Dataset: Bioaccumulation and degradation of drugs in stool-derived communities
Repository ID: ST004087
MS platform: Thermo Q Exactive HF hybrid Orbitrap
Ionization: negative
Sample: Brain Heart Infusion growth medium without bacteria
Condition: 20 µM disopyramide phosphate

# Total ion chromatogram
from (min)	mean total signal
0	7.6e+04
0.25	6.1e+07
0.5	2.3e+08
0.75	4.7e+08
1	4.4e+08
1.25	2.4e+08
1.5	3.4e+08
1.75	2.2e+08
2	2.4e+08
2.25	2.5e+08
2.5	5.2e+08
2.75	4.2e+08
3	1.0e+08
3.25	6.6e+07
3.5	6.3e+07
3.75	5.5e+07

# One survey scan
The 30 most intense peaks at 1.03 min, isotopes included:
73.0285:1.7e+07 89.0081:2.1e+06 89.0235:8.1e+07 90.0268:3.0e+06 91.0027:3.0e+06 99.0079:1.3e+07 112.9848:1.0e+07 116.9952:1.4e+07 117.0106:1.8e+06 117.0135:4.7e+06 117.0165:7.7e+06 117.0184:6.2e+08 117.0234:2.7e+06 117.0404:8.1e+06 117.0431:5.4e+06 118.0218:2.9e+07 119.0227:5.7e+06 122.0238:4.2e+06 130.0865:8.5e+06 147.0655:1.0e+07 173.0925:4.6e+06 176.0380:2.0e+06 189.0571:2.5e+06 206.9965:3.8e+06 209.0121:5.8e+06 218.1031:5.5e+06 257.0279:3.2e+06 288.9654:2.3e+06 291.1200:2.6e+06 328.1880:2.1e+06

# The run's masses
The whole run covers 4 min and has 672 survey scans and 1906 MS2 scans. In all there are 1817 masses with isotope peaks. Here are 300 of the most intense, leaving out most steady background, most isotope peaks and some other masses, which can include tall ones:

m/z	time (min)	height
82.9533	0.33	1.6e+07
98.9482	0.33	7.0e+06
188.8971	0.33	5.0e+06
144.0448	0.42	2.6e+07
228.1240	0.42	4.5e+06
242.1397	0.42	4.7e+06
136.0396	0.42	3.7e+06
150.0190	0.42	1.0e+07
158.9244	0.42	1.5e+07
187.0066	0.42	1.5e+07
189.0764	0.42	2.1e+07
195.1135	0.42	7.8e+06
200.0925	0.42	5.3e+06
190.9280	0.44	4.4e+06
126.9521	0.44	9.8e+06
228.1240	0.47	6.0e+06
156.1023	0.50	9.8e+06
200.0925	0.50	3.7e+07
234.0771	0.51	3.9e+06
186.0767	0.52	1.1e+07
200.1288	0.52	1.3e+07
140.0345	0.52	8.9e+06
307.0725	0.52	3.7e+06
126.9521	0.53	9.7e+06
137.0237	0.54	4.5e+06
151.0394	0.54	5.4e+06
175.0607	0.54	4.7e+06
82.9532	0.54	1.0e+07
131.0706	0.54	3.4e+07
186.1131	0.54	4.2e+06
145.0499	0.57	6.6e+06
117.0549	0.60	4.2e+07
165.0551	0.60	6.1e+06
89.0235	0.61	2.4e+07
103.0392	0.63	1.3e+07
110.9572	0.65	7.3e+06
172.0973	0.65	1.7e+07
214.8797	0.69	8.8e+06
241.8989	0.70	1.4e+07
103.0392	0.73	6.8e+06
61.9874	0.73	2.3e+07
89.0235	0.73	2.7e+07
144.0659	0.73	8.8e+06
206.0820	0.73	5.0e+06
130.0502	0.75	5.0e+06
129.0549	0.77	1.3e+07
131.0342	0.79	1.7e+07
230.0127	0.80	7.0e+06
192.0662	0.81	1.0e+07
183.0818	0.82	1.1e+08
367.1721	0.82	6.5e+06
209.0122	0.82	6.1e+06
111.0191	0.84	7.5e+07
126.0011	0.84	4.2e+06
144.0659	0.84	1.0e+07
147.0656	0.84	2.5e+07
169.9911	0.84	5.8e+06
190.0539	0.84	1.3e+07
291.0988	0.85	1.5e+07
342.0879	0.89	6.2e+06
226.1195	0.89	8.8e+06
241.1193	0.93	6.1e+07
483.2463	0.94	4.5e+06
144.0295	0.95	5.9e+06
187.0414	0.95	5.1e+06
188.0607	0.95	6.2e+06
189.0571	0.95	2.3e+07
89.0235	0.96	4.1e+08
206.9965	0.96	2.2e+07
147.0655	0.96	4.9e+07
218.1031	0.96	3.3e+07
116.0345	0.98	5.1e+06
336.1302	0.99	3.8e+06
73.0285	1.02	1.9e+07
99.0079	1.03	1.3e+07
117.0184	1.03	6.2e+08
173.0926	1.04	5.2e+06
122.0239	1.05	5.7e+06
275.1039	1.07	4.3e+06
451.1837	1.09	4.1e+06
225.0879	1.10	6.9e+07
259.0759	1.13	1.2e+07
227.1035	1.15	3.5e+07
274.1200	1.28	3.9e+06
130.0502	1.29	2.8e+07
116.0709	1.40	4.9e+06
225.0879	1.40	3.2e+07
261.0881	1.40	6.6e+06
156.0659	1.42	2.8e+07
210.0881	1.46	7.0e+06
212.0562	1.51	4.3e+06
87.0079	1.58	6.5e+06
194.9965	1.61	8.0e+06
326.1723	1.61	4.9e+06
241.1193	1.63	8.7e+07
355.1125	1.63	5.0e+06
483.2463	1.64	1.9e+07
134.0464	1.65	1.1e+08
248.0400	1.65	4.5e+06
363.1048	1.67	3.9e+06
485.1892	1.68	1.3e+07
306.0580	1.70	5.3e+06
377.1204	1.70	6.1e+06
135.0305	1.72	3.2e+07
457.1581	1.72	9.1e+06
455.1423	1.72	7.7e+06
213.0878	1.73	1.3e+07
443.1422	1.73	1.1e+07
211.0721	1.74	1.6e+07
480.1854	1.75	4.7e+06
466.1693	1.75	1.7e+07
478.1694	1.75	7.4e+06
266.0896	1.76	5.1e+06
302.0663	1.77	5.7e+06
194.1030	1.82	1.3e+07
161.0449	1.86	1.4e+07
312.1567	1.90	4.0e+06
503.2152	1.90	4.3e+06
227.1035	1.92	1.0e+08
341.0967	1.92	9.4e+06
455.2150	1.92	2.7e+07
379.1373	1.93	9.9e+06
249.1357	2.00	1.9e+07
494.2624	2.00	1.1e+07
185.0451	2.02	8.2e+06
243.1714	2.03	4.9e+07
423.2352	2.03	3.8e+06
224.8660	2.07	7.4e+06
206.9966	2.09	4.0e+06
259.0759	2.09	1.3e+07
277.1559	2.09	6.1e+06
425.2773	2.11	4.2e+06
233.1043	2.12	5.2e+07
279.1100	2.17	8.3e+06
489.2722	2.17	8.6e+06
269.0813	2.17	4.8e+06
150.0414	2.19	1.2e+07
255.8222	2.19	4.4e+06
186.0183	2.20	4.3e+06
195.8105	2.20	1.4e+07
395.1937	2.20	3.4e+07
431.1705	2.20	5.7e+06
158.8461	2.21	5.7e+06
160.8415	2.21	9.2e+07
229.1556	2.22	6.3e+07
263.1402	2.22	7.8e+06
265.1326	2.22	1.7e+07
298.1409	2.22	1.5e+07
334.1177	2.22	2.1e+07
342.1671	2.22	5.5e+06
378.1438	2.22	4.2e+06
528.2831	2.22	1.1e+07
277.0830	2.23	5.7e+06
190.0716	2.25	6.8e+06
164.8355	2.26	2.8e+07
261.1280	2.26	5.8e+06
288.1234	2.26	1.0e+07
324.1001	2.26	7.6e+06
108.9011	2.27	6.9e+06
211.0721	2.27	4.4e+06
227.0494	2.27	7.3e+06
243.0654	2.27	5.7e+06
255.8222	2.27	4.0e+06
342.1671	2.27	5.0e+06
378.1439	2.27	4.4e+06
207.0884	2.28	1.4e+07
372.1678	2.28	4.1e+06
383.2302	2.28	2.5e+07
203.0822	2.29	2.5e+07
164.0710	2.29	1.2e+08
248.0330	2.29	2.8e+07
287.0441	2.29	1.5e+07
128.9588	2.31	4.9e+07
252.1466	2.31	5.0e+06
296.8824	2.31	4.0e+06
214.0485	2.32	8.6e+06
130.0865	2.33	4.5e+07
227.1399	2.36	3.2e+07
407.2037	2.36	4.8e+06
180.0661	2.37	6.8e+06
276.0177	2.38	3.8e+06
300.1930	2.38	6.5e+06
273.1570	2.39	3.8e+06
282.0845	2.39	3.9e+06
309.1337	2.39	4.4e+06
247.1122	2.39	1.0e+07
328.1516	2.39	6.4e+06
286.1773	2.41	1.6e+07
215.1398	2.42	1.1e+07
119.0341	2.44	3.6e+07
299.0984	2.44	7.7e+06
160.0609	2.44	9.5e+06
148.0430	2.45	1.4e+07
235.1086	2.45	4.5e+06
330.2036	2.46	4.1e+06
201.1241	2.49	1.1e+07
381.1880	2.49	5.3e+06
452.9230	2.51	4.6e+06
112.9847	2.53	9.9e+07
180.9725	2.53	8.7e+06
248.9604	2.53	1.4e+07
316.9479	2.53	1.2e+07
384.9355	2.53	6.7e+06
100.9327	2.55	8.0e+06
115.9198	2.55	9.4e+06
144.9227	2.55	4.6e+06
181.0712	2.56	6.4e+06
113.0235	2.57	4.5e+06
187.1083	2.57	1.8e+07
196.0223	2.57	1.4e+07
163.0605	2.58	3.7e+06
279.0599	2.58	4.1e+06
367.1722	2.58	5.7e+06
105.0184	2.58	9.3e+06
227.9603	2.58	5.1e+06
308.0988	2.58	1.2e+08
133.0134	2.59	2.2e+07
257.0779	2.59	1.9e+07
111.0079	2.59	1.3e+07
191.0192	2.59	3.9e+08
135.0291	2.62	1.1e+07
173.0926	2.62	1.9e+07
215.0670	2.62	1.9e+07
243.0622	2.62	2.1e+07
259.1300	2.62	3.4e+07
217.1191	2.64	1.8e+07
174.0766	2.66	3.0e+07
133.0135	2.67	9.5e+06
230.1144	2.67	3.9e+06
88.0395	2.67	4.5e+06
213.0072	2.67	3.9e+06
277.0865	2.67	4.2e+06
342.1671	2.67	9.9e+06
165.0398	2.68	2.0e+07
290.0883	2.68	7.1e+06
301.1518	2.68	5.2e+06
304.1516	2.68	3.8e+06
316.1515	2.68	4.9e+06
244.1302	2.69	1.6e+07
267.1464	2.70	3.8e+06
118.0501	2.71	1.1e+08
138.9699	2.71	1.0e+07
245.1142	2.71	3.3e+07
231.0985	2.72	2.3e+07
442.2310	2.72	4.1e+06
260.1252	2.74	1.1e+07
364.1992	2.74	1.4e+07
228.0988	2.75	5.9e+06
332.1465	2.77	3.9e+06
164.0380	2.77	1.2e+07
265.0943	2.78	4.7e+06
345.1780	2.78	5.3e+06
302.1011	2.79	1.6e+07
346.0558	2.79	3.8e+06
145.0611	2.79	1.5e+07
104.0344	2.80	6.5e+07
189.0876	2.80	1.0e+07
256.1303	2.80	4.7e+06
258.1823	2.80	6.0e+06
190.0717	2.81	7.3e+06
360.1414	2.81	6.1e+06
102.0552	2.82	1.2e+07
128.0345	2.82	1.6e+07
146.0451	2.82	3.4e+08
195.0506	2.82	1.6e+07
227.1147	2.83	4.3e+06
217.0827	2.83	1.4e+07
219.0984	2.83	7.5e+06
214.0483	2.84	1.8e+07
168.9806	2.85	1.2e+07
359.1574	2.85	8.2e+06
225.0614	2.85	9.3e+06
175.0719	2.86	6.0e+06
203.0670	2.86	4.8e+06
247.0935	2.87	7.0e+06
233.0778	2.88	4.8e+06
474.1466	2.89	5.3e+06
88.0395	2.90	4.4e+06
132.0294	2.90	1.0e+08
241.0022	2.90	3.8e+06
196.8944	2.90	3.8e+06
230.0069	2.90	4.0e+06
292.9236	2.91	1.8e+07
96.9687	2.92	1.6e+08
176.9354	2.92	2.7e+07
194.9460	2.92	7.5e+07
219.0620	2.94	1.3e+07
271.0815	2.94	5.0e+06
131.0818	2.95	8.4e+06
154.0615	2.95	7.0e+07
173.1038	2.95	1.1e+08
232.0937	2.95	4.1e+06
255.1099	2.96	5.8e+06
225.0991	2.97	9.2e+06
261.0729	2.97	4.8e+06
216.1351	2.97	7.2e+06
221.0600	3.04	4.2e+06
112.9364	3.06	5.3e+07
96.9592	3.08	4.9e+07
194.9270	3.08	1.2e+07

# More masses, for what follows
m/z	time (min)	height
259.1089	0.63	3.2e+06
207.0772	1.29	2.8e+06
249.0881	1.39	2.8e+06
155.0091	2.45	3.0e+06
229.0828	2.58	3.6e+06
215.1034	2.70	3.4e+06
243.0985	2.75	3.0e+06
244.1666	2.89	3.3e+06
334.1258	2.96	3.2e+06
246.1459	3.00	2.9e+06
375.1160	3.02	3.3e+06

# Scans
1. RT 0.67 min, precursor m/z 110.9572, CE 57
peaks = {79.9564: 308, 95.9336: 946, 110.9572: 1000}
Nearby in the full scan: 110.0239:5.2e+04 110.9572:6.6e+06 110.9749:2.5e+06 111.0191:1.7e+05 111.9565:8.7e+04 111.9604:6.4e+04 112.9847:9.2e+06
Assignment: Tentatively (sulfanylsulfonyl)methane, CS(=O)(=O)S (CH4O2S2, [M-H]-). Estimated probability 0.53.
Chance of each structure for CH4O2S2 [M-H]-:
- (sulfanylsulfonyl)methane, CS(=O)(=O)S 0.53
- sulfinosulfanylmethane, CSS(=O)O 0.14
- not listed 0.33

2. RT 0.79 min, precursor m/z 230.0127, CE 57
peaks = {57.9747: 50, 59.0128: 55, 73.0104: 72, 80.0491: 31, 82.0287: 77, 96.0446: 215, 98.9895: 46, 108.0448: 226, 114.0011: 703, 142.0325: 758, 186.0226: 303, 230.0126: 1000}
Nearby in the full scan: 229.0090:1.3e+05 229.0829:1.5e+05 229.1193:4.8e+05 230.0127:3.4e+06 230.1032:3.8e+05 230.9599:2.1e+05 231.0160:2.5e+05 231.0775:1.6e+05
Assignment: Tentatively O=C(O)C1CSC2(C(=O)O)CCC(=O)N12 (C8H9NO5S, [M-H]-). Estimated probability 0.54. Class: Carboxylic acids and derivatives.
Chance of each structure for C8H9NO5S [M-H]-:
- O=C(O)C1CSC2(C(=O)O)CCC(=O)N12 0.54
- not listed 0.46
Peak assignments:
- 57.9747 = CNS-
- 59.0128 = C2H3O2-
- 73.0104 = C3H5S-
- 80.0491 = C5H6N-
- 82.0287 = C4H4NO-
- 96.0446 = C5H6NO-
- 98.9895 = C4H3OS-
- 108.0448 = C6H6NO-
- 114.0011 = C4H4NOS-
- 142.0325 = C6H8NOS- (C2O4 lost)
- 186.0226 = C7H8NO3S- (CO2 lost)
- 230.0126 = precursor

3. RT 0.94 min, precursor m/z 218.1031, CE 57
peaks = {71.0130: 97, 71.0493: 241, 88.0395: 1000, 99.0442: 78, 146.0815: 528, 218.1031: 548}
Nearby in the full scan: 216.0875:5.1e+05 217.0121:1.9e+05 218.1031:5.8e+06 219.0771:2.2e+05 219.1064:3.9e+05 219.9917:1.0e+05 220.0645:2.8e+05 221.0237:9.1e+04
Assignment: Putatively pantothenic acid (C9H17NO5, [M-H]-): CC(C)(CO)C(O)C(=O)NCCC(=O)O.
Peak assignments:
- 71.0130 = C3H3O2-
- 71.0493 = C4H7O- from *C(C)(C)CO
- 88.0395 = C3H6NO2-
- 99.0442 = C5H7O2-
- 146.0815 = C6H12NO3- from *NC(=O)C(O)C(C)(C)CO
- 218.1031 = precursor

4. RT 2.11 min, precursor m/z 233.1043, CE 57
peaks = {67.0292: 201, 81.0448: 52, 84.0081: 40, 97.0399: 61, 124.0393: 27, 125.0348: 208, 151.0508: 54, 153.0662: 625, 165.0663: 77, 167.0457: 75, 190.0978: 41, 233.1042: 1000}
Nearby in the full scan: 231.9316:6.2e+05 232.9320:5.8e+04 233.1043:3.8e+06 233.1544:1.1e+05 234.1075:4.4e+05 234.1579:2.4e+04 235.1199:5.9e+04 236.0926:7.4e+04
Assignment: [M-H]- of C11H14N4O2. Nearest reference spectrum Cyclo(his-pro), O=C1NC(Cc2cnc[nH]2)C(=O)N2CCCC12; the fit is partial, so an isomer is as likely.
Peak assignments:
- 67.0292 = C3H3N2-
- 81.0448 = C4H5N2-
- 84.0081 = C3H2NO2-
- 97.0399 = C4H5N2O-
- 125.0348 = C5H5N2O2-
- 151.0508 = C7H7N2O2- (C4H6N2 lost)
- 153.0662 = C7H9N2O2- (C4H4N2 lost)
- 165.0663 = C8H9N2O2- (C3H4N2 lost)
- 190.0978 = C10H12N3O- (HNCO lost)
- 233.1042 = precursor

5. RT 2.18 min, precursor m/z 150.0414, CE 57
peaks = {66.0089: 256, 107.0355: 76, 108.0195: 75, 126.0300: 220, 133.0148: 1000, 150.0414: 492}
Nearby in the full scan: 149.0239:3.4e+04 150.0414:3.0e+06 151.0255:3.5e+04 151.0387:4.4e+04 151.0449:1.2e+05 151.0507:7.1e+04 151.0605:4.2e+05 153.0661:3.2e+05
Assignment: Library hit: guanine; C5H5N5O; [M-H]-; Nc1nc2nc[nH]c2c(=O)[nH]1.
Peak assignments:
- 107.0355 = C4H3N4- (HNCO lost)
- 108.0195 = C4H2N3O- (CH2N2 lost)
- 150.0414 = precursor

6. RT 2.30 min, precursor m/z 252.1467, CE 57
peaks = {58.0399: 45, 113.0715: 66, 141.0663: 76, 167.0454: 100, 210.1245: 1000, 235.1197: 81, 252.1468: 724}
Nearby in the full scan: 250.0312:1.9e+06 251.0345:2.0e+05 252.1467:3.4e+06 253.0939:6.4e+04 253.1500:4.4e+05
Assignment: [M-H]- of C11H19N5O2; a weak lead is Verpacamide A, NC(N)=NCCCC1NC(=O)C2CCCN2C1=O or something close to it. Estimated probability 0.62.
Peak assignments:
- 113.0715 = C5H9N2O-
- 141.0663 = C6H9N2O2-
- 210.1245 = C10H16N3O2- (CH2N2 lost)
- 235.1197 = C11H15N4O2- (NH3 lost)
- 252.1468 = precursor

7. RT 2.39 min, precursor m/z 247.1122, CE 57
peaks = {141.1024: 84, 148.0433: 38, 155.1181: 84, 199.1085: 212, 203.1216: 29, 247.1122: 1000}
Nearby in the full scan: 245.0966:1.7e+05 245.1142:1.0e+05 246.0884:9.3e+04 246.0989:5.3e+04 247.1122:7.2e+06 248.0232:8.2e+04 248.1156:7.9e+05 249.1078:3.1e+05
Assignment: [M-H]- of C10H20N2O3S; probably CSCCC(NC(=O)C(N)C(C)C)C(=O)O or a near isomer. Estimated probability 0.84.
Peak assignments:
- 141.1024 = C7H13N2O-
- 148.0433 = C5H10NO2S- (C5H9NO lost)
- 155.1181 = C8H15N2O- (C2H4O2S lost)
- 199.1085 = C9H15N2O3- (CH4S lost)
- 203.1216 = C9H19N2OS- (CO2 lost)
- 247.1122 = precursor

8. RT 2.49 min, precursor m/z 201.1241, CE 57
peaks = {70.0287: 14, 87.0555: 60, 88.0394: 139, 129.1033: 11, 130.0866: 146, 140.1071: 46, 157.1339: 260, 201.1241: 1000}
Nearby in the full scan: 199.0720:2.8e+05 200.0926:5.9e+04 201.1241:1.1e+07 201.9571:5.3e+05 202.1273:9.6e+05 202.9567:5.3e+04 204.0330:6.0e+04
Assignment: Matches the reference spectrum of Ala-Leu. Formula C9H18N2O3, ion [M-H]-, structure CC(C)CC(NC(=O)C(C)N)C(=O)O. The isomer Ala-Ile (CCC(C)C(NC(=O)C(C)N)C(=O)O) fits about as well.
Peak assignments:
- 70.0287 = C3H4NO-
- 87.0555 = C3H7N2O-
- 130.0866 = C6H12NO2- (C3H5NO lost)
- 140.1071 = C8H14NO- (CH3NO2 lost)
- 157.1339 = C8H17N2O- (CO2 lost)
- 201.1241 = precursor

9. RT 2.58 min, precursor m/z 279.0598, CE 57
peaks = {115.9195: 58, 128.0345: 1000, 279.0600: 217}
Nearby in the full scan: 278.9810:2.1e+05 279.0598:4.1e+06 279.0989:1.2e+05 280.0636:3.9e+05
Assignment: [M+Na-2H]- of C10H14N2O6; a weak lead is PyroGlu-Glu, O=C(O)CCC(NC(=O)C1CCC(=O)N1)C(=O)O or something close to it. This ion alone may not settle the call. Estimated probability 0.65.
Peak assignments:
- 128.0345 = C5H6NO3-
- 279.0600 = precursor

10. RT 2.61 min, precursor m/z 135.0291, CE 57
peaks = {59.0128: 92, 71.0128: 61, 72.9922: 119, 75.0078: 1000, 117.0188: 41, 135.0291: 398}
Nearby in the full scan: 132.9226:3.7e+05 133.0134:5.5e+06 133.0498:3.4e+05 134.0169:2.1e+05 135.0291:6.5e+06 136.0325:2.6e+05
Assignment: [M-H]- of Threonic acid (C4H8O5); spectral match. O=C(O)C(O)C(O)CO.
Peak assignments:
- 59.0128 = C2H3O2- acetate or sugar cross-ring ion
- 71.0128 = C3H3O2- (CH2O2 + H2O lost)
- 72.9922 = C2HO3- (C2H6O2 lost)
- 75.0078 = C2H3O3- (C2H4O2 lost)
- 117.0188 = C4H5O4- (H2O lost)
- 135.0291 = precursor

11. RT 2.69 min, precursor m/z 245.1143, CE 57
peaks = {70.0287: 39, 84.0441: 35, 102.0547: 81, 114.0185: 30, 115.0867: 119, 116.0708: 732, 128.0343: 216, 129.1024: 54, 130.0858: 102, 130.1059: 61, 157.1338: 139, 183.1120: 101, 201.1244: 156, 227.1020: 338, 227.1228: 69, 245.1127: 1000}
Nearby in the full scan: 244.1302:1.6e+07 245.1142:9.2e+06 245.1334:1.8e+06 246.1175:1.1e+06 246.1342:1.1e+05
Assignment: C10H18N2O5, seen as [M-H]-. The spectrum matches Val-Glu, CC(C)C(N)C(=O)NC(CCC(=O)O)C(=O)O (MSI level 2).
Peak assignments:
- 84.0441 = C4H6NO-
- 102.0547 = C4H8NO2-
- 115.0867 = C5H11N2O- from *NC(=O)C(N)C(C)C
- 116.0708 = C5H10NO2-
- 128.0343 = C5H6NO3-
- 157.1338 = C8H17N2O- (C2O4 lost)
- 183.1120 = C9H15N2O2- (CH2O3 lost)
- 201.1244 = C9H17N2O3- (CO2 lost)
- 227.1020 = C10H15N2O4- (H2O lost)
- 245.1127 = precursor

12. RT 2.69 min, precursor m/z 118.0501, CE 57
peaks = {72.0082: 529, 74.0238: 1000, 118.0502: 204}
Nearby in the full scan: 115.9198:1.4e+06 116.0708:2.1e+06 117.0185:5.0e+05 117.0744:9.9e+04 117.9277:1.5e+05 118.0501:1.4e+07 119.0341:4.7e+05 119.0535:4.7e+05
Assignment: C4H9NO3, seen as [M-H]-; assigned to threonine, CC(O)C(N)C(=O)O. Estimated probability 0.93.
Chance of each structure for C4H9NO3 [M-H]-:
- threonine, CC(O)C(N)C(=O)O 0.93
- not listed 0.07
Peak assignments:
- 72.0082 = C2H2NO2- (C2H6O lost)
- 74.0238 = C2H4NO2- glycinate
- 118.0502 = precursor

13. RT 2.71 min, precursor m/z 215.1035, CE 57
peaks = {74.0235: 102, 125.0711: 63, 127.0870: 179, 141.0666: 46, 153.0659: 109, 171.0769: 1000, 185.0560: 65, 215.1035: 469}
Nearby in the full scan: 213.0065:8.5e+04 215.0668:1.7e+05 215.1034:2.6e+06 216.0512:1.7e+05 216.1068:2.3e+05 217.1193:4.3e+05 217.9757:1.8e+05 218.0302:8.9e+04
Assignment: [M-H]- of C9H16N2O4; probably prolylthreonine, CC(O)C(NC(=O)C1CCCN1)C(=O)O or a near isomer. Estimated probability 0.74.
Peak assignments:
- 74.0235 = C2H4NO2-
- 125.0711 = C6H9N2O- (C3H6O3 lost)
- 127.0870 = C6H11N2O- (C3H4O3 lost)
- 141.0666 = C6H9N2O2- (C3H6O2 lost)
- 153.0659 = C7H9N2O2- (C2H6O2 lost)
- 171.0769 = C7H11N2O3- (C2H4O lost)
- 185.0560 = C7H9N2O4- (C2H6 lost)
- 215.1035 = precursor

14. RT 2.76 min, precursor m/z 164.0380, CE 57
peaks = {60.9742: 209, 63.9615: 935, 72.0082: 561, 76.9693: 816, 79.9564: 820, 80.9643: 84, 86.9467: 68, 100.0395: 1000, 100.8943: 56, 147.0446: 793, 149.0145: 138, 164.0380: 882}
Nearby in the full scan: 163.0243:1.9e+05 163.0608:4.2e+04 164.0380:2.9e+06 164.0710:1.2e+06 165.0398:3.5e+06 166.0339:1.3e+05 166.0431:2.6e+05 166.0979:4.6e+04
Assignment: [M-H]- of Methionine sulfoxide (C5H11NO3S); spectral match. CS(=O)CCC(N)C(=O)O.
Peak assignments:
- 60.9742 = CHOS-
- 72.0082 = C2H2NO2- (C3H8OS lost)
- 76.9693 = CHO2S- (C4H9NO lost)
- 80.9643 = HO3S- (C5H9N lost)
- 100.0395 = C4H6NO2- from *CCC(N)C(=O)O
- 164.0380 = precursor

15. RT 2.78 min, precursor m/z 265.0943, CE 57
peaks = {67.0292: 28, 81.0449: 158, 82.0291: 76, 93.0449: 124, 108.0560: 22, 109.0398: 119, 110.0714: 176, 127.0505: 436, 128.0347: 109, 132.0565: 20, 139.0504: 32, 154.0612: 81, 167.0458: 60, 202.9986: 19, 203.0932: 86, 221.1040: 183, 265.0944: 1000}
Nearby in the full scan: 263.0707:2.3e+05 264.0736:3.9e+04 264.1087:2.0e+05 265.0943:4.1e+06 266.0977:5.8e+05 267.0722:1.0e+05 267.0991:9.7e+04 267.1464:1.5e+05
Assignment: [M-H]- of C11H14N4O4; probably O=C1CCC(C(=O)NC(Cc2cnc[nH]2)C(=O)O)N1 or a near isomer. Estimated probability 0.71. Class: Carboxylic acids and derivatives.
Peak assignments:
- 67.0292 = C3H3N2-
- 81.0449 = C4H5N2-
- 82.0291 = C4H4NO-
- 93.0449 = C5H5N2-
- 108.0560 = C5H6N3-
- 109.0398 = C5H5N2O-
- 110.0714 = C5H8N3-
- 127.0505 = C5H7N2O2-
- 128.0347 = C5H6NO3-
- 132.0565 = C7H6N3-
- 139.0504 = C6H7N2O2-
- 154.0612 = C6H8N3O2-
- 167.0458 = C7H7N2O3- (C4H6N2O lost)
- 203.0932 = C10H11N4O- (CH2O3 lost)
- 221.1040 = C10H13N4O2- (CO2 lost)
- 265.0944 = precursor

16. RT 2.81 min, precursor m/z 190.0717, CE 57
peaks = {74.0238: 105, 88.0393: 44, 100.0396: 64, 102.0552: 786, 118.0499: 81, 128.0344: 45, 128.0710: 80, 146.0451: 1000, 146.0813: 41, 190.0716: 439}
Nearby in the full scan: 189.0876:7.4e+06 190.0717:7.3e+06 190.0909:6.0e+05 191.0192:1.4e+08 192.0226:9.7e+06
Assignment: Tentatively N-lactoylthreonine, CC(O)C(=O)NC(C(=O)O)C(C)O (C7H13NO5, [M-H]-). Estimated probability 0.64.
Chance of each structure for C7H13NO5 [M-H]-:
- N-lactoylthreonine, CC(O)C(=O)NC(C(=O)O)C(C)O 0.64
- not listed 0.36
Peak assignments:
- 74.0238 = C2H4NO2-
- 88.0393 = C3H6NO2-
- 100.0396 = C4H6NO2- (C3H6O3 lost)
- 102.0552 = C4H8NO2- (C3H4O3 lost)
- 118.0499 = C4H8NO3- (C3H4O2 lost)
- 128.0344 = C5H6NO3- (C2H6O2 lost)
- 128.0710 = C6H10NO2- (CH2O3 lost)
- 146.0451 = C5H8NO4- (C2H4O lost)
- 146.0813 = C6H12NO3- (CO2 lost)
- 190.0716 = precursor

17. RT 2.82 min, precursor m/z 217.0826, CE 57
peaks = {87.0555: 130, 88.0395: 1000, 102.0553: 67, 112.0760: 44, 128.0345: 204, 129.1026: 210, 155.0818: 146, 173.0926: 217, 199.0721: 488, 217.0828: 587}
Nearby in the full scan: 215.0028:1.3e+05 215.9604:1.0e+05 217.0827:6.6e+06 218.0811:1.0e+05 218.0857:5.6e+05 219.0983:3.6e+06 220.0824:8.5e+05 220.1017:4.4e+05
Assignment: [M-H]- of C8H14N2O5; probably Alanine glutamate, CC(N)C(=O)NC(CCC(=O)O)C(=O)O or a near isomer. Estimated probability 0.76.
Peak assignments:
- 87.0555 = C3H7N2O-
- 88.0395 = C3H6NO2-
- 102.0553 = C4H8NO2-
- 112.0760 = C6H10NO-
- 128.0345 = C5H6NO3- (C3H7NO2 lost)
- 129.1026 = C6H13N2O- (C2O4 lost)
- 155.0818 = C7H11N2O2- (CH2O3 lost)
- 173.0926 = C7H13N2O3- (CO2 lost)
- 199.0721 = C8H11N2O4- (H2O lost)
- 217.0828 = precursor

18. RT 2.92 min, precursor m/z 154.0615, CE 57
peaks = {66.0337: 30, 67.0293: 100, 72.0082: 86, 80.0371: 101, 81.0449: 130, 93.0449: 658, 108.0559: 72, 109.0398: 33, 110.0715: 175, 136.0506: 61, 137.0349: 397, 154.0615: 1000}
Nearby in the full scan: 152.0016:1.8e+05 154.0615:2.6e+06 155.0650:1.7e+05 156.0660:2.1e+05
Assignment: [M-H]- of histidine (C6H9N3O2); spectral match. OC(=O)C(N)Cc1cnc[nH]1.
Peak assignments:
- 66.0337 = C4H4N- (C2H4N2O2 lost)
- 67.0293 = C3H3N2- (C3H5NO2 lost)
- 72.0082 = C2H2NO2- (C4H6N2 lost)
- 81.0449 = C4H5N2- from *Cc1cnc[nH]1
- 93.0449 = C5H5N2- (CH3NO2 lost)
- 108.0559 = C5H6N3- (CH2O2 lost)
- 109.0398 = C5H5N2O- (CH3NO lost)
- 110.0715 = C5H8N3- (CO2 lost)
- 136.0506 = C6H6N3O- (H2O lost)
- 137.0349 = C6H5N2O2- (NH3 lost)
- 154.0615 = precursor

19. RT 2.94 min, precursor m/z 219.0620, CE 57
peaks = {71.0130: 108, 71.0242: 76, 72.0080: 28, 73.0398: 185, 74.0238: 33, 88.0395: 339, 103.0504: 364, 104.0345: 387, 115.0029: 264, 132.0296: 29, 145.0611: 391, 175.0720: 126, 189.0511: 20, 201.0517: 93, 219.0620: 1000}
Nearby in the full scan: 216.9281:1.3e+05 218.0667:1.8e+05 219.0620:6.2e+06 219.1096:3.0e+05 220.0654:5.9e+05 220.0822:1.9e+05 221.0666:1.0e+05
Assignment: [M-H]- of C7H12N2O6; a weak lead is H-ser-asp-oh, NC(CO)C(=O)NC(CC(=O)O)C(=O)O or something close to it. Estimated probability 0.63.
Peak assignments:
- 71.0130 = C3H3O2-
- 71.0242 = C2H3N2O-
- 72.0080 = C2H2NO2-
- 73.0398 = C2H5N2O-
- 74.0238 = C2H4NO2-
- 88.0395 = C3H6NO2-
- 103.0504 = C3H7N2O2-
- 104.0345 = C3H6NO3-
- 115.0029 = C4H3O4-
- 132.0296 = C4H6NO4- (C3H5NO2 lost)
- 145.0611 = C5H9N2O3- (C2H2O3 lost)
- 175.0720 = C6H11N2O4- (CO2 lost)
- 189.0511 = C6H9N2O5- (CH2O lost)
- 201.0517 = C7H9N2O5- (H2O lost)
- 219.0620 = precursor

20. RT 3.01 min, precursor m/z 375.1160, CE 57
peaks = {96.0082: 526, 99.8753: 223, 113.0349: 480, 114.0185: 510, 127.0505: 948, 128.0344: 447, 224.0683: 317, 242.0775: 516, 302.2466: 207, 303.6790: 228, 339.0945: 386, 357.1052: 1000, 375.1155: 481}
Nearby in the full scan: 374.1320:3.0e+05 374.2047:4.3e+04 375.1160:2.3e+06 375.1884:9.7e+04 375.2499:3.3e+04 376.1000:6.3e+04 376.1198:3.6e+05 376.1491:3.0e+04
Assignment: [M-H]- of C13H20N4O9; probably Asp-Glu-Asn, NC(=O)CC(NC(=O)C(CCC(=O)O)NC(=O)C(N)CC(=O)O)C(=O)O or a near isomer. Estimated probability 0.72.
Peak assignments:
- 96.0082 = C4H2NO2-
- 113.0349 = C4H5N2O2-
- 114.0185 = C4H4NO3-
- 127.0505 = C5H7N2O2-
- 128.0344 = C5H6NO3-
- 242.0775 = C9H12N3O5-
- 339.0945 = C13H15N4O7- (2 H2O lost)
- 357.1052 = C13H17N4O8- (H2O lost)
- 375.1155 = precursor

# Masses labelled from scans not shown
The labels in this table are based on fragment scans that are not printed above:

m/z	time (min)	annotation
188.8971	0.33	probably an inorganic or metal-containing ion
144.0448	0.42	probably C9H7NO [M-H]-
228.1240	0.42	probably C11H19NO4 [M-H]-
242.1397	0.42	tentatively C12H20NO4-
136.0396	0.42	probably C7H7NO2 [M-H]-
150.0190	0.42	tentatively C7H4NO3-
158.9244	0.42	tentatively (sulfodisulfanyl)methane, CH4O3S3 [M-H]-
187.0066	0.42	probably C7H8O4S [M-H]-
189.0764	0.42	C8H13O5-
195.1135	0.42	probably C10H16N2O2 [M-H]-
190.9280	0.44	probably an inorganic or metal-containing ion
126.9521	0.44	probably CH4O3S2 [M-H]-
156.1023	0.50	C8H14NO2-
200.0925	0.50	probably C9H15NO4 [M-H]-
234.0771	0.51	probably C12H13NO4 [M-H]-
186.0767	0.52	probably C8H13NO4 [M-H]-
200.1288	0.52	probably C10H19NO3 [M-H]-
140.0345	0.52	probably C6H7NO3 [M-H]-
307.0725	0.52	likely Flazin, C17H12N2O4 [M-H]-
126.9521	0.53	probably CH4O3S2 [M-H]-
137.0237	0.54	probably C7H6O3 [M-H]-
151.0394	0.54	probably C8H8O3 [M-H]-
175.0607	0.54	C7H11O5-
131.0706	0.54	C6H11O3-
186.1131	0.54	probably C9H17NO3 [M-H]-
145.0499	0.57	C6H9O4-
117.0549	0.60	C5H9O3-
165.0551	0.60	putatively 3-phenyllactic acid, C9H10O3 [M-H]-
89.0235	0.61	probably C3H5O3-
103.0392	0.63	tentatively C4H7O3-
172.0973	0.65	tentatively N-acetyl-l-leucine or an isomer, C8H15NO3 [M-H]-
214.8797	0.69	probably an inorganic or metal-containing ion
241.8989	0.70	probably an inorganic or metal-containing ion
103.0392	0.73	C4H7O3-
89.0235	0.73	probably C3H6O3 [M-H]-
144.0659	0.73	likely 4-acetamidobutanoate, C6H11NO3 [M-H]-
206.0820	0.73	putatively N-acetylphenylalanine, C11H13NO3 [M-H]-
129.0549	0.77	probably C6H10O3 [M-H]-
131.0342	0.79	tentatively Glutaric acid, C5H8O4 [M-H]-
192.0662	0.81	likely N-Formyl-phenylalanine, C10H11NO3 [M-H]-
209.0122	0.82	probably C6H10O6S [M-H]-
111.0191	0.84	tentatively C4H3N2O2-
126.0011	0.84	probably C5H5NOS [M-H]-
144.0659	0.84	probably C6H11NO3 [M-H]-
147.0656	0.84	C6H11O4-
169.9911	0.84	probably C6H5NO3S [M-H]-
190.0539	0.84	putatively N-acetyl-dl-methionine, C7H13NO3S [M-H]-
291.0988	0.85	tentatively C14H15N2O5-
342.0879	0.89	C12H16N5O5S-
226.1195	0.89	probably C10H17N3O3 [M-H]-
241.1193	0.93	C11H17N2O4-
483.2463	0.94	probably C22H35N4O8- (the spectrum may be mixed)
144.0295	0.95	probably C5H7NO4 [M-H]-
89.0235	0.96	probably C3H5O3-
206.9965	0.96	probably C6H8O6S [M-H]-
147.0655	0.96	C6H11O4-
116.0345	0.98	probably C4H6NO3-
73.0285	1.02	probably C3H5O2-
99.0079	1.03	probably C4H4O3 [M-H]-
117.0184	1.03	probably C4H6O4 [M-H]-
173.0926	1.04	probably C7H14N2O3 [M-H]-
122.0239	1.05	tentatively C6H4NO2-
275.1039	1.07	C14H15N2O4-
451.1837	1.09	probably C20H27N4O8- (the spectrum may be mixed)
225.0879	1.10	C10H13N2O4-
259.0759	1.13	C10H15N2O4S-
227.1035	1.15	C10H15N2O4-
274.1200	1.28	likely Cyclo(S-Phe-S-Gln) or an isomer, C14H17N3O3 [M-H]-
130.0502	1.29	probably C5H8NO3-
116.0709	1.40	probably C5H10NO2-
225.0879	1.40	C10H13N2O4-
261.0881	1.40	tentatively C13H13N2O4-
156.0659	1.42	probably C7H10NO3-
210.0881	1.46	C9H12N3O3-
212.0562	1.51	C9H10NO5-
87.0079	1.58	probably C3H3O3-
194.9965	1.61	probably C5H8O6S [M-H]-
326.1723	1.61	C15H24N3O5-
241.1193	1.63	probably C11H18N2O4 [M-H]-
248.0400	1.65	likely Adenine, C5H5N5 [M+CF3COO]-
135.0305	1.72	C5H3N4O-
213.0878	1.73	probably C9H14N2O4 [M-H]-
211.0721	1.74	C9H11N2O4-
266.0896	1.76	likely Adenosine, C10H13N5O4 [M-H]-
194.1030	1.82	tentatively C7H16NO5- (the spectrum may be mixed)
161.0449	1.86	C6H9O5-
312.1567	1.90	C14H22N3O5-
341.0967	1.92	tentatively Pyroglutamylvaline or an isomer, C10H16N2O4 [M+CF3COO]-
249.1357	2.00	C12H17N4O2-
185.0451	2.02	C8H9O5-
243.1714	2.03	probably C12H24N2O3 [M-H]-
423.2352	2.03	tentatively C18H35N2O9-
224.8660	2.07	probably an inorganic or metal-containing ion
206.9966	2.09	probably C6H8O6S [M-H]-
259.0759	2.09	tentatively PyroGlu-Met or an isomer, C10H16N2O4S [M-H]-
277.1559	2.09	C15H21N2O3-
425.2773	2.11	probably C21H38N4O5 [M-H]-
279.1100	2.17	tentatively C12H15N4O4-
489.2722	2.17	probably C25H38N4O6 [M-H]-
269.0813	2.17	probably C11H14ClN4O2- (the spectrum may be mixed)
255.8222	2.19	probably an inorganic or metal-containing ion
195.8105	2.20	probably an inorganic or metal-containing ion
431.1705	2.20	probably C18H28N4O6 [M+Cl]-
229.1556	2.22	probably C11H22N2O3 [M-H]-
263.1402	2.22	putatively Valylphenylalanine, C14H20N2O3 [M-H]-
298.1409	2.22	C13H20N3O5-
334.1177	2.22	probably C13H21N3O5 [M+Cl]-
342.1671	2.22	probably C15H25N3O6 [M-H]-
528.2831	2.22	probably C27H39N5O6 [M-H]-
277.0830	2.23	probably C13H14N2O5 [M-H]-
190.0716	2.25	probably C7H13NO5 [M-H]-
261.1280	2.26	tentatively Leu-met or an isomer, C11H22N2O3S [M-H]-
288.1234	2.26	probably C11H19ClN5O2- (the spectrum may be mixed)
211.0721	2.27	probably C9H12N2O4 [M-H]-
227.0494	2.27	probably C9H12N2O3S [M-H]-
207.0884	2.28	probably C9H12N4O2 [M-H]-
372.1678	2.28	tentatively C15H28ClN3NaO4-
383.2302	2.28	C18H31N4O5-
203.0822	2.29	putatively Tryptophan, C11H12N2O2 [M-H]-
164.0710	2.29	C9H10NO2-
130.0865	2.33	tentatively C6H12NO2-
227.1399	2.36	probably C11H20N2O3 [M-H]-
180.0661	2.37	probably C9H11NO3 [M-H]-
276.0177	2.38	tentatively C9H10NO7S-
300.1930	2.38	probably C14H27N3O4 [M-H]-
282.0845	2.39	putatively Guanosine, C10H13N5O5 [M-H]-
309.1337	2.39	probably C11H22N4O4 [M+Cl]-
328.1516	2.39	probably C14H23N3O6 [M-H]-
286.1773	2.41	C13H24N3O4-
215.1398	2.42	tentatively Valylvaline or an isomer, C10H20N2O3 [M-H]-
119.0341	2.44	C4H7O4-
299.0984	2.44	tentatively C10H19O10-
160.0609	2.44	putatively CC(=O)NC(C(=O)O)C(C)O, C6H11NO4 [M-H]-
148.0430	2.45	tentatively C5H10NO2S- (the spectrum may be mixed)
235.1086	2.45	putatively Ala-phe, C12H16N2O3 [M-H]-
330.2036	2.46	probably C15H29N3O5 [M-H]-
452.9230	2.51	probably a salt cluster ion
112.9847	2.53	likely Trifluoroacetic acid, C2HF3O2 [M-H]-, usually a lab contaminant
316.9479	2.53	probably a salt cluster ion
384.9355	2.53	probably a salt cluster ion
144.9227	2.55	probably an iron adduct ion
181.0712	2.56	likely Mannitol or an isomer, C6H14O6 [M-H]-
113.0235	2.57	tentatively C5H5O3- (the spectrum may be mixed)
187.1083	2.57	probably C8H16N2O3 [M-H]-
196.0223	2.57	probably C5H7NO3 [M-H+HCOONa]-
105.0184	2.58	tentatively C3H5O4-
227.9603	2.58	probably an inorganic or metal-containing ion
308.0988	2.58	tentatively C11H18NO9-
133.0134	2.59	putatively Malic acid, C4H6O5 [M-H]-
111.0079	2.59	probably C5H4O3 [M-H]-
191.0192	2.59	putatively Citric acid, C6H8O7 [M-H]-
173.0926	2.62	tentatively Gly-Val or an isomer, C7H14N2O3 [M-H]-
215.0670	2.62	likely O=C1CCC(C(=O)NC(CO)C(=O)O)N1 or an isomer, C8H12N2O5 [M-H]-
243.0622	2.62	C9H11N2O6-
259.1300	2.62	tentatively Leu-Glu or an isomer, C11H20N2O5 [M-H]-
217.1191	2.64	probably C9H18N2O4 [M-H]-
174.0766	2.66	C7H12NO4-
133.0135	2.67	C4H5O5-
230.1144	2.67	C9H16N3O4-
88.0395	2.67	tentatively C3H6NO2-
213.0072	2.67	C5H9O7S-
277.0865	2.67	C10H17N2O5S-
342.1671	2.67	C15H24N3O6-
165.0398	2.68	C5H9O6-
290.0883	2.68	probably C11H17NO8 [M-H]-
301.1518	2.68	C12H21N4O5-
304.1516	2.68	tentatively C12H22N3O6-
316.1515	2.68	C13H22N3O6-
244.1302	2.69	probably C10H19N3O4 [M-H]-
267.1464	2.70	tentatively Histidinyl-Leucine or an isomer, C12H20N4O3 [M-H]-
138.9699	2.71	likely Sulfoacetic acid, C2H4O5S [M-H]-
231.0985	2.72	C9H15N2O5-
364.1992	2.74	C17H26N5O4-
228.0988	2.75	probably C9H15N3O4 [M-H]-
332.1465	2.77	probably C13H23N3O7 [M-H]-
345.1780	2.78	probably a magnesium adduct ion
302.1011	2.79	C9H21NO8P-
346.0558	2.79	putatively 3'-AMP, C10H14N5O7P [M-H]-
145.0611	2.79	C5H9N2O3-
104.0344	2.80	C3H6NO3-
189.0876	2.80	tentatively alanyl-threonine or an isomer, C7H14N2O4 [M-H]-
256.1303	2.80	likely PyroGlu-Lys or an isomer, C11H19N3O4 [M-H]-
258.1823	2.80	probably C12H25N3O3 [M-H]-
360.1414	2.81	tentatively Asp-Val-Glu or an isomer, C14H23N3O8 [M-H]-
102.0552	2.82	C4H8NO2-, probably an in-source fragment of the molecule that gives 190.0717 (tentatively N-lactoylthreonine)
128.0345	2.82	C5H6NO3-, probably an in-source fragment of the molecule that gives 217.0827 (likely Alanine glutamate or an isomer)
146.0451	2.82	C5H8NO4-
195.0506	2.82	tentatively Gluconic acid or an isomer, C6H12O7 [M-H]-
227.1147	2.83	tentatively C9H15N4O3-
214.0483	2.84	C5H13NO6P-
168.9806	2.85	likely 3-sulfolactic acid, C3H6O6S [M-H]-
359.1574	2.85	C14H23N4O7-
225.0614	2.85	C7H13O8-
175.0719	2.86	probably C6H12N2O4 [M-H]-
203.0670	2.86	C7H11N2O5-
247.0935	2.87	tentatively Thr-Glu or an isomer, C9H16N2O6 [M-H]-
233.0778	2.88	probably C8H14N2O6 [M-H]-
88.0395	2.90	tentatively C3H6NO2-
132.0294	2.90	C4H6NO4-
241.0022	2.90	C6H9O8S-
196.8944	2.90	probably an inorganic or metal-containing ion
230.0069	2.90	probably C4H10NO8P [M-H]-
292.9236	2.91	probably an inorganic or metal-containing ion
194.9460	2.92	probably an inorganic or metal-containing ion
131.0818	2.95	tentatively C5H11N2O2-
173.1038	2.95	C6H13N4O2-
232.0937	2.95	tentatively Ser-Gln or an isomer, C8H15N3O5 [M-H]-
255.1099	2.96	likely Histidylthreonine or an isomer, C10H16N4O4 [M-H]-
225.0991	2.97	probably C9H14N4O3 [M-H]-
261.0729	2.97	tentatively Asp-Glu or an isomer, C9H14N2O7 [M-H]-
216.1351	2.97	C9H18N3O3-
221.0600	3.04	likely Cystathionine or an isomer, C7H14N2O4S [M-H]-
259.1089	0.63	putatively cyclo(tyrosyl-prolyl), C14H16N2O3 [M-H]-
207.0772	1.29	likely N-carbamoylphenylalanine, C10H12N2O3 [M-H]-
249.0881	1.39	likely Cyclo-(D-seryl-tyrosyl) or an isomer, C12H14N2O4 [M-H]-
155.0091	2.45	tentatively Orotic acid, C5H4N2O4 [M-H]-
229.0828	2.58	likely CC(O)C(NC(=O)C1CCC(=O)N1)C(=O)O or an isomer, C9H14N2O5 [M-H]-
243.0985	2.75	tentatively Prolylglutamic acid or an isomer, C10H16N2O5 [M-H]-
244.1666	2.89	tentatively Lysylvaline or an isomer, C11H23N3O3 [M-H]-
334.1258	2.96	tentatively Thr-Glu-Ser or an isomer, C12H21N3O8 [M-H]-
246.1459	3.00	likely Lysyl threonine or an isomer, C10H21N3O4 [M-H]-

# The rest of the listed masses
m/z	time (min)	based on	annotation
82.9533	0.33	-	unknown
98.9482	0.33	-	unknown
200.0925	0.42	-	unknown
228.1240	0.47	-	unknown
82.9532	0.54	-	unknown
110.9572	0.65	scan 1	tentatively (sulfanylsulfonyl)methane, CH4O2S2 [M-H]-
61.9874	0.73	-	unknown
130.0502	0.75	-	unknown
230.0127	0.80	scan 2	tentatively O=C(O)C1CSC2(C(=O)O)CCC(=O)N12, C8H9NO5S [M-H]-
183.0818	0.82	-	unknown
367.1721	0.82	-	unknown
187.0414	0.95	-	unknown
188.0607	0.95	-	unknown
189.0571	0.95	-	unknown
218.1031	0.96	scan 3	putatively pantothenic acid, C9H17NO5 [M-H]-
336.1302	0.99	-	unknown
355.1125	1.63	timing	probably [M+CF3COO]- of the molecule that gives 241.1193 (C11H18N2O4)
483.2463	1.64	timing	probably [2M-H]- of the molecule that gives 241.1193 (C11H18N2O4)
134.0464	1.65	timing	probably [M-H]- of the molecule that gives 248.0400 (likely Adenine)
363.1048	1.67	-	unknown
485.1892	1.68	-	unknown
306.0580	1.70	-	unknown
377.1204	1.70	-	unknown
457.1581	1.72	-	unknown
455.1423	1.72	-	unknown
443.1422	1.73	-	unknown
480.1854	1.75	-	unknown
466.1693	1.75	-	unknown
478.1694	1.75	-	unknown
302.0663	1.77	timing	probably [M+Cl]- of the molecule that gives 266.0896 (likely Adenosine)
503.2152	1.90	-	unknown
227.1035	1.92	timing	probably [M-H]- of the molecule that gives 341.0967 (tentatively Pyroglutamylvaline or an isomer)
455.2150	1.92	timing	probably [2M-H]- of the molecule that gives 341.0967 (tentatively Pyroglutamylvaline or an isomer)
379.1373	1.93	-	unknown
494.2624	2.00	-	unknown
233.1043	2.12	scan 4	tentatively Cyclo(his-pro) or an isomer, C11H14N4O2 [M-H]-
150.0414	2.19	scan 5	putatively guanine, C5H5N5O [M-H]-
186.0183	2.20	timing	probably [M+Cl]- of the molecule that gives 150.0414 (putatively guanine)
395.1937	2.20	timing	probably [M-H]- of the molecule that gives 431.1705 (C18H28N4O6)
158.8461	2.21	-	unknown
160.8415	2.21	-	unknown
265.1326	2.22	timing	probably [M+Cl]- of the molecule that gives 229.1556 (C11H22N2O3)
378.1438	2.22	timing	probably [M+Cl]- of the molecule that gives 342.1671 (C15H25N3O6)
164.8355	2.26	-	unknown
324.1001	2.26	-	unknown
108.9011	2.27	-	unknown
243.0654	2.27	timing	probably [M+Cl]- of the molecule that gives 207.0884 (C9H12N4O2)
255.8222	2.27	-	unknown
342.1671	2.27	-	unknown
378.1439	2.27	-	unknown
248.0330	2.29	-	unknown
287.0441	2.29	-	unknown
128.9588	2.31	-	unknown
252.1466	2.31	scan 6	tentatively Verpacamide A or an isomer, C11H19N5O2 [M-H]-
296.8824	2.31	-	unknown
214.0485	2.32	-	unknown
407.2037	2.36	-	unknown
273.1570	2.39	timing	probably [M-H]- of the molecule that gives 309.1337 (C11H22N4O4)
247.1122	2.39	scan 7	likely CSCCC(NC(=O)C(N)C(C)C)C(=O)O or an isomer, C10H20N2O3S [M-H]-
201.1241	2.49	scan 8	putatively Ala-Leu or an isomer, C9H18N2O3 [M-H]-
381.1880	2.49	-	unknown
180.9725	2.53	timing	probably [M-H+HCOONa]- of the molecule that gives 112.9847 (likely Trifluoroacetic acid), usually a lab contaminant
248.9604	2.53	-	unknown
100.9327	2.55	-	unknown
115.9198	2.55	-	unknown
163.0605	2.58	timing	probably [M-H-H2O]- of the molecule that gives 181.0712 (likely Mannitol or an isomer)
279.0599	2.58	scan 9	tentatively PyroGlu-Glu or an isomer, C10H14N2O6 [M+Na-2H]-
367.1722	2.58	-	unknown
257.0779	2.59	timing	probably [M-H]- of the molecule that gives 279.0599 (tentatively PyroGlu-Glu or an isomer)
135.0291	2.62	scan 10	putatively Threonic acid, C4H8O5 [M-H]-
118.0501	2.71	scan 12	threonine, C4H9NO3 [M-H]-
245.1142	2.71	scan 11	putatively Val-Glu, C10H18N2O5 [M-H]-
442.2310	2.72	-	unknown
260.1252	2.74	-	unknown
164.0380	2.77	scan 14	putatively Methionine sulfoxide, C5H11NO3S [M-H]-
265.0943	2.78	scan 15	likely O=C1CCC(C(=O)NC(Cc2cnc[nH]2)C(=O)O)N1 or an isomer, C11H14N4O4 [M-H]-
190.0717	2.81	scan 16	tentatively N-lactoylthreonine, C7H13NO5 [M-H]-
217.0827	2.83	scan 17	likely Alanine glutamate or an isomer, C8H14N2O5 [M-H]-
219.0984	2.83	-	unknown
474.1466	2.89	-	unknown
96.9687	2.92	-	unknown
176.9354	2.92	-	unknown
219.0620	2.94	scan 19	tentatively H-ser-asp-oh or an isomer, C7H12N2O6 [M-H]-
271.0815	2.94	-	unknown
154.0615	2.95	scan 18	putatively histidine, C6H9N3O2 [M-H]-
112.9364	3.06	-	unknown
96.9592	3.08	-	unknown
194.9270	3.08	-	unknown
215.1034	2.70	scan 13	likely prolylthreonine or an isomer, C9H16N2O4 [M-H]-
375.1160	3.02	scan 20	likely Asp-Glu-Asn or an isomer, C13H20N4O9 [M-H]-

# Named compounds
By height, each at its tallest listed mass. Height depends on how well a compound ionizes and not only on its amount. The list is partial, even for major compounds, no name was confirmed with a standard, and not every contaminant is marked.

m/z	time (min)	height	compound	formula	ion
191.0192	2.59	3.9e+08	putatively Citric acid	C6H8O7	[M-H]-
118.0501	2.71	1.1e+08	threonine	C4H9NO3	[M-H]-
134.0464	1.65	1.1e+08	likely Adenine	C5H5N5	probably [M-H]-
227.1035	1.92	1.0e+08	tentatively Pyroglutamylvaline or an isomer	C10H16N2O4	probably [M-H]-
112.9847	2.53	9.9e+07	likely Trifluoroacetic acid, usually a lab contaminant	C2HF3O2	[M-H]-
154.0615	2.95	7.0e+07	putatively histidine	C6H9N3O2	[M-H]-
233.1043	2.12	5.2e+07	tentatively Cyclo(his-pro) or an isomer	C11H14N4O2	[M-H]-
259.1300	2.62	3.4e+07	tentatively Leu-Glu or an isomer	C11H20N2O5	[M-H]-
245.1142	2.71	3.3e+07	putatively Val-Glu	C10H18N2O5	[M-H]-
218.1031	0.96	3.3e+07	putatively pantothenic acid	C9H17NO5	[M-H]-
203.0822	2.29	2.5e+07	putatively Tryptophan	C11H12N2O2	[M-H]-
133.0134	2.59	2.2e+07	putatively Malic acid	C4H6O5	[M-H]-
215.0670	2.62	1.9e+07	likely O=C1CCC(C(=O)NC(CO)C(=O)O)N1 or an isomer	C8H12N2O5	[M-H]-
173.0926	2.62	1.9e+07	tentatively Gly-Val or an isomer	C7H14N2O3	[M-H]-
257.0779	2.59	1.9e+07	tentatively PyroGlu-Glu or an isomer	C10H14N2O6	probably [M-H]-
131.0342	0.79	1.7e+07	tentatively Glutaric acid	C5H8O4	[M-H]-
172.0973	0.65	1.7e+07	tentatively N-acetyl-l-leucine or an isomer	C8H15NO3	[M-H]-
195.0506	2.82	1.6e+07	tentatively Gluconic acid or an isomer	C6H12O7	[M-H]-
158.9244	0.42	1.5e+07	tentatively (sulfodisulfanyl)methane	CH4O3S3	[M-H]-
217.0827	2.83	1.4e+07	likely Alanine glutamate or an isomer	C8H14N2O5	[M-H]-
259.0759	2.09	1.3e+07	tentatively PyroGlu-Met or an isomer	C10H16N2O4S	[M-H]-
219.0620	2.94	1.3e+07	tentatively H-ser-asp-oh or an isomer	C7H12N2O6	[M-H]-
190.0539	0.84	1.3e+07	putatively N-acetyl-dl-methionine	C7H13NO3S	[M-H]-
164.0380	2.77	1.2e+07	putatively Methionine sulfoxide	C5H11NO3S	[M-H]-
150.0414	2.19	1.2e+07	putatively guanine	C5H5N5O	[M-H]-
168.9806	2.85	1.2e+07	likely 3-sulfolactic acid	C3H6O6S	[M-H]-
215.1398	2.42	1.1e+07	tentatively Valylvaline or an isomer	C10H20N2O3	[M-H]-
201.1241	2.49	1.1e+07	putatively Ala-Leu or an isomer	C9H18N2O3	[M-H]-
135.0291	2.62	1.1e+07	putatively Threonic acid	C4H8O5	[M-H]-
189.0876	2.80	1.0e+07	tentatively alanyl-threonine or an isomer	C7H14N2O4	[M-H]-
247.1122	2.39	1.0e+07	likely CSCCC(NC(=O)C(N)C(C)C)C(=O)O or an isomer	C10H20N2O3S	[M-H]-
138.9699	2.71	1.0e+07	likely Sulfoacetic acid	C2H4O5S	[M-H]-
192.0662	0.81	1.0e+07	likely N-Formyl-phenylalanine	C10H11NO3	[M-H]-
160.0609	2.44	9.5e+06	putatively CC(=O)NC(C(=O)O)C(C)O	C6H11NO4	[M-H]-
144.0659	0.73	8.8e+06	likely 4-acetamidobutanoate	C6H11NO3	[M-H]-
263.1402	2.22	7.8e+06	putatively Valylphenylalanine	C14H20N2O3	[M-H]-
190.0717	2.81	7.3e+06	tentatively N-lactoylthreonine	C7H13NO5	[M-H]-
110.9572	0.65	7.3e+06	tentatively (sulfanylsulfonyl)methane	CH4O2S2	[M-H]-
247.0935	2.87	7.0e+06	tentatively Thr-Glu or an isomer	C9H16N2O6	[M-H]-
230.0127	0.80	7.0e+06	tentatively O=C(O)C1CSC2(C(=O)O)CCC(=O)N12	C8H9NO5S	[M-H]-
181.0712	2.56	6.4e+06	likely Mannitol or an isomer	C6H14O6	[M-H]-
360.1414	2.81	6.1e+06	tentatively Asp-Val-Glu or an isomer	C14H23N3O8	[M-H]-
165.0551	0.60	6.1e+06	putatively 3-phenyllactic acid	C9H10O3	[M-H]-
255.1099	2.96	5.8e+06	likely Histidylthreonine or an isomer	C10H16N4O4	[M-H]-
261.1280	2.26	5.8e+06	tentatively Leu-met or an isomer	C11H22N2O3S	[M-H]-
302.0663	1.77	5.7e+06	likely Adenosine	C10H13N5O4	probably [M+Cl]-
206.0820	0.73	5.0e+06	putatively N-acetylphenylalanine	C11H13NO3	[M-H]-
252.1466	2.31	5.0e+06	tentatively Verpacamide A or an isomer	C11H19N5O2	[M-H]-
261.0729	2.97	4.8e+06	tentatively Asp-Glu or an isomer	C9H14N2O7	[M-H]-
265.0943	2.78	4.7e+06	likely O=C1CCC(C(=O)NC(Cc2cnc[nH]2)C(=O)O)N1 or an isomer	C11H14N4O4	[M-H]-
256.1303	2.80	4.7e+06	likely PyroGlu-Lys or an isomer	C11H19N3O4	[M-H]-
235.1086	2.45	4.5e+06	putatively Ala-phe	C12H16N2O3	[M-H]-
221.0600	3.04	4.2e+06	likely Cystathionine or an isomer	C7H14N2O4S	[M-H]-
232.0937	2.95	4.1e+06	tentatively Ser-Gln or an isomer	C8H15N3O5	[M-H]-
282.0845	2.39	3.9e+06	putatively Guanosine	C10H13N5O5	[M-H]-
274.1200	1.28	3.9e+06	likely Cyclo(S-Phe-S-Gln) or an isomer	C14H17N3O3	[M-H]-
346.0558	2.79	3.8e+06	putatively 3'-AMP	C10H14N5O7P	[M-H]-
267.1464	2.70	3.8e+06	tentatively Histidinyl-Leucine or an isomer	C12H20N4O3	[M-H]-
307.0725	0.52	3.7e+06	likely Flazin	C17H12N2O4	[M-H]-
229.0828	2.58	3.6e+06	likely CC(O)C(NC(=O)C1CCC(=O)N1)C(=O)O or an isomer	C9H14N2O5	[M-H]-
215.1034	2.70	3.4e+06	likely prolylthreonine or an isomer	C9H16N2O4	[M-H]-
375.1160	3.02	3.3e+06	likely Asp-Glu-Asn or an isomer	C13H20N4O9	[M-H]-
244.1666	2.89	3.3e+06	tentatively Lysylvaline or an isomer	C11H23N3O3	[M-H]-
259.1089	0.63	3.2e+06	putatively cyclo(tyrosyl-prolyl)	C14H16N2O3	[M-H]-
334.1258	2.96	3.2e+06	tentatively Thr-Glu-Ser or an isomer	C12H21N3O8	[M-H]-
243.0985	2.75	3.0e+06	tentatively Prolylglutamic acid or an isomer	C10H16N2O5	[M-H]-
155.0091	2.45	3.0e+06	tentatively Orotic acid	C5H4N2O4	[M-H]-
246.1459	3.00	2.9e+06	likely Lysyl threonine or an isomer	C10H21N3O4	[M-H]-
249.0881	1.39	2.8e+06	likely Cyclo-(D-seryl-tyrosyl) or an isomer	C12H14N2O4	[M-H]-
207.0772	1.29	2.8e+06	likely N-carbamoylphenylalanine	C10H12N2O3	[M-H]-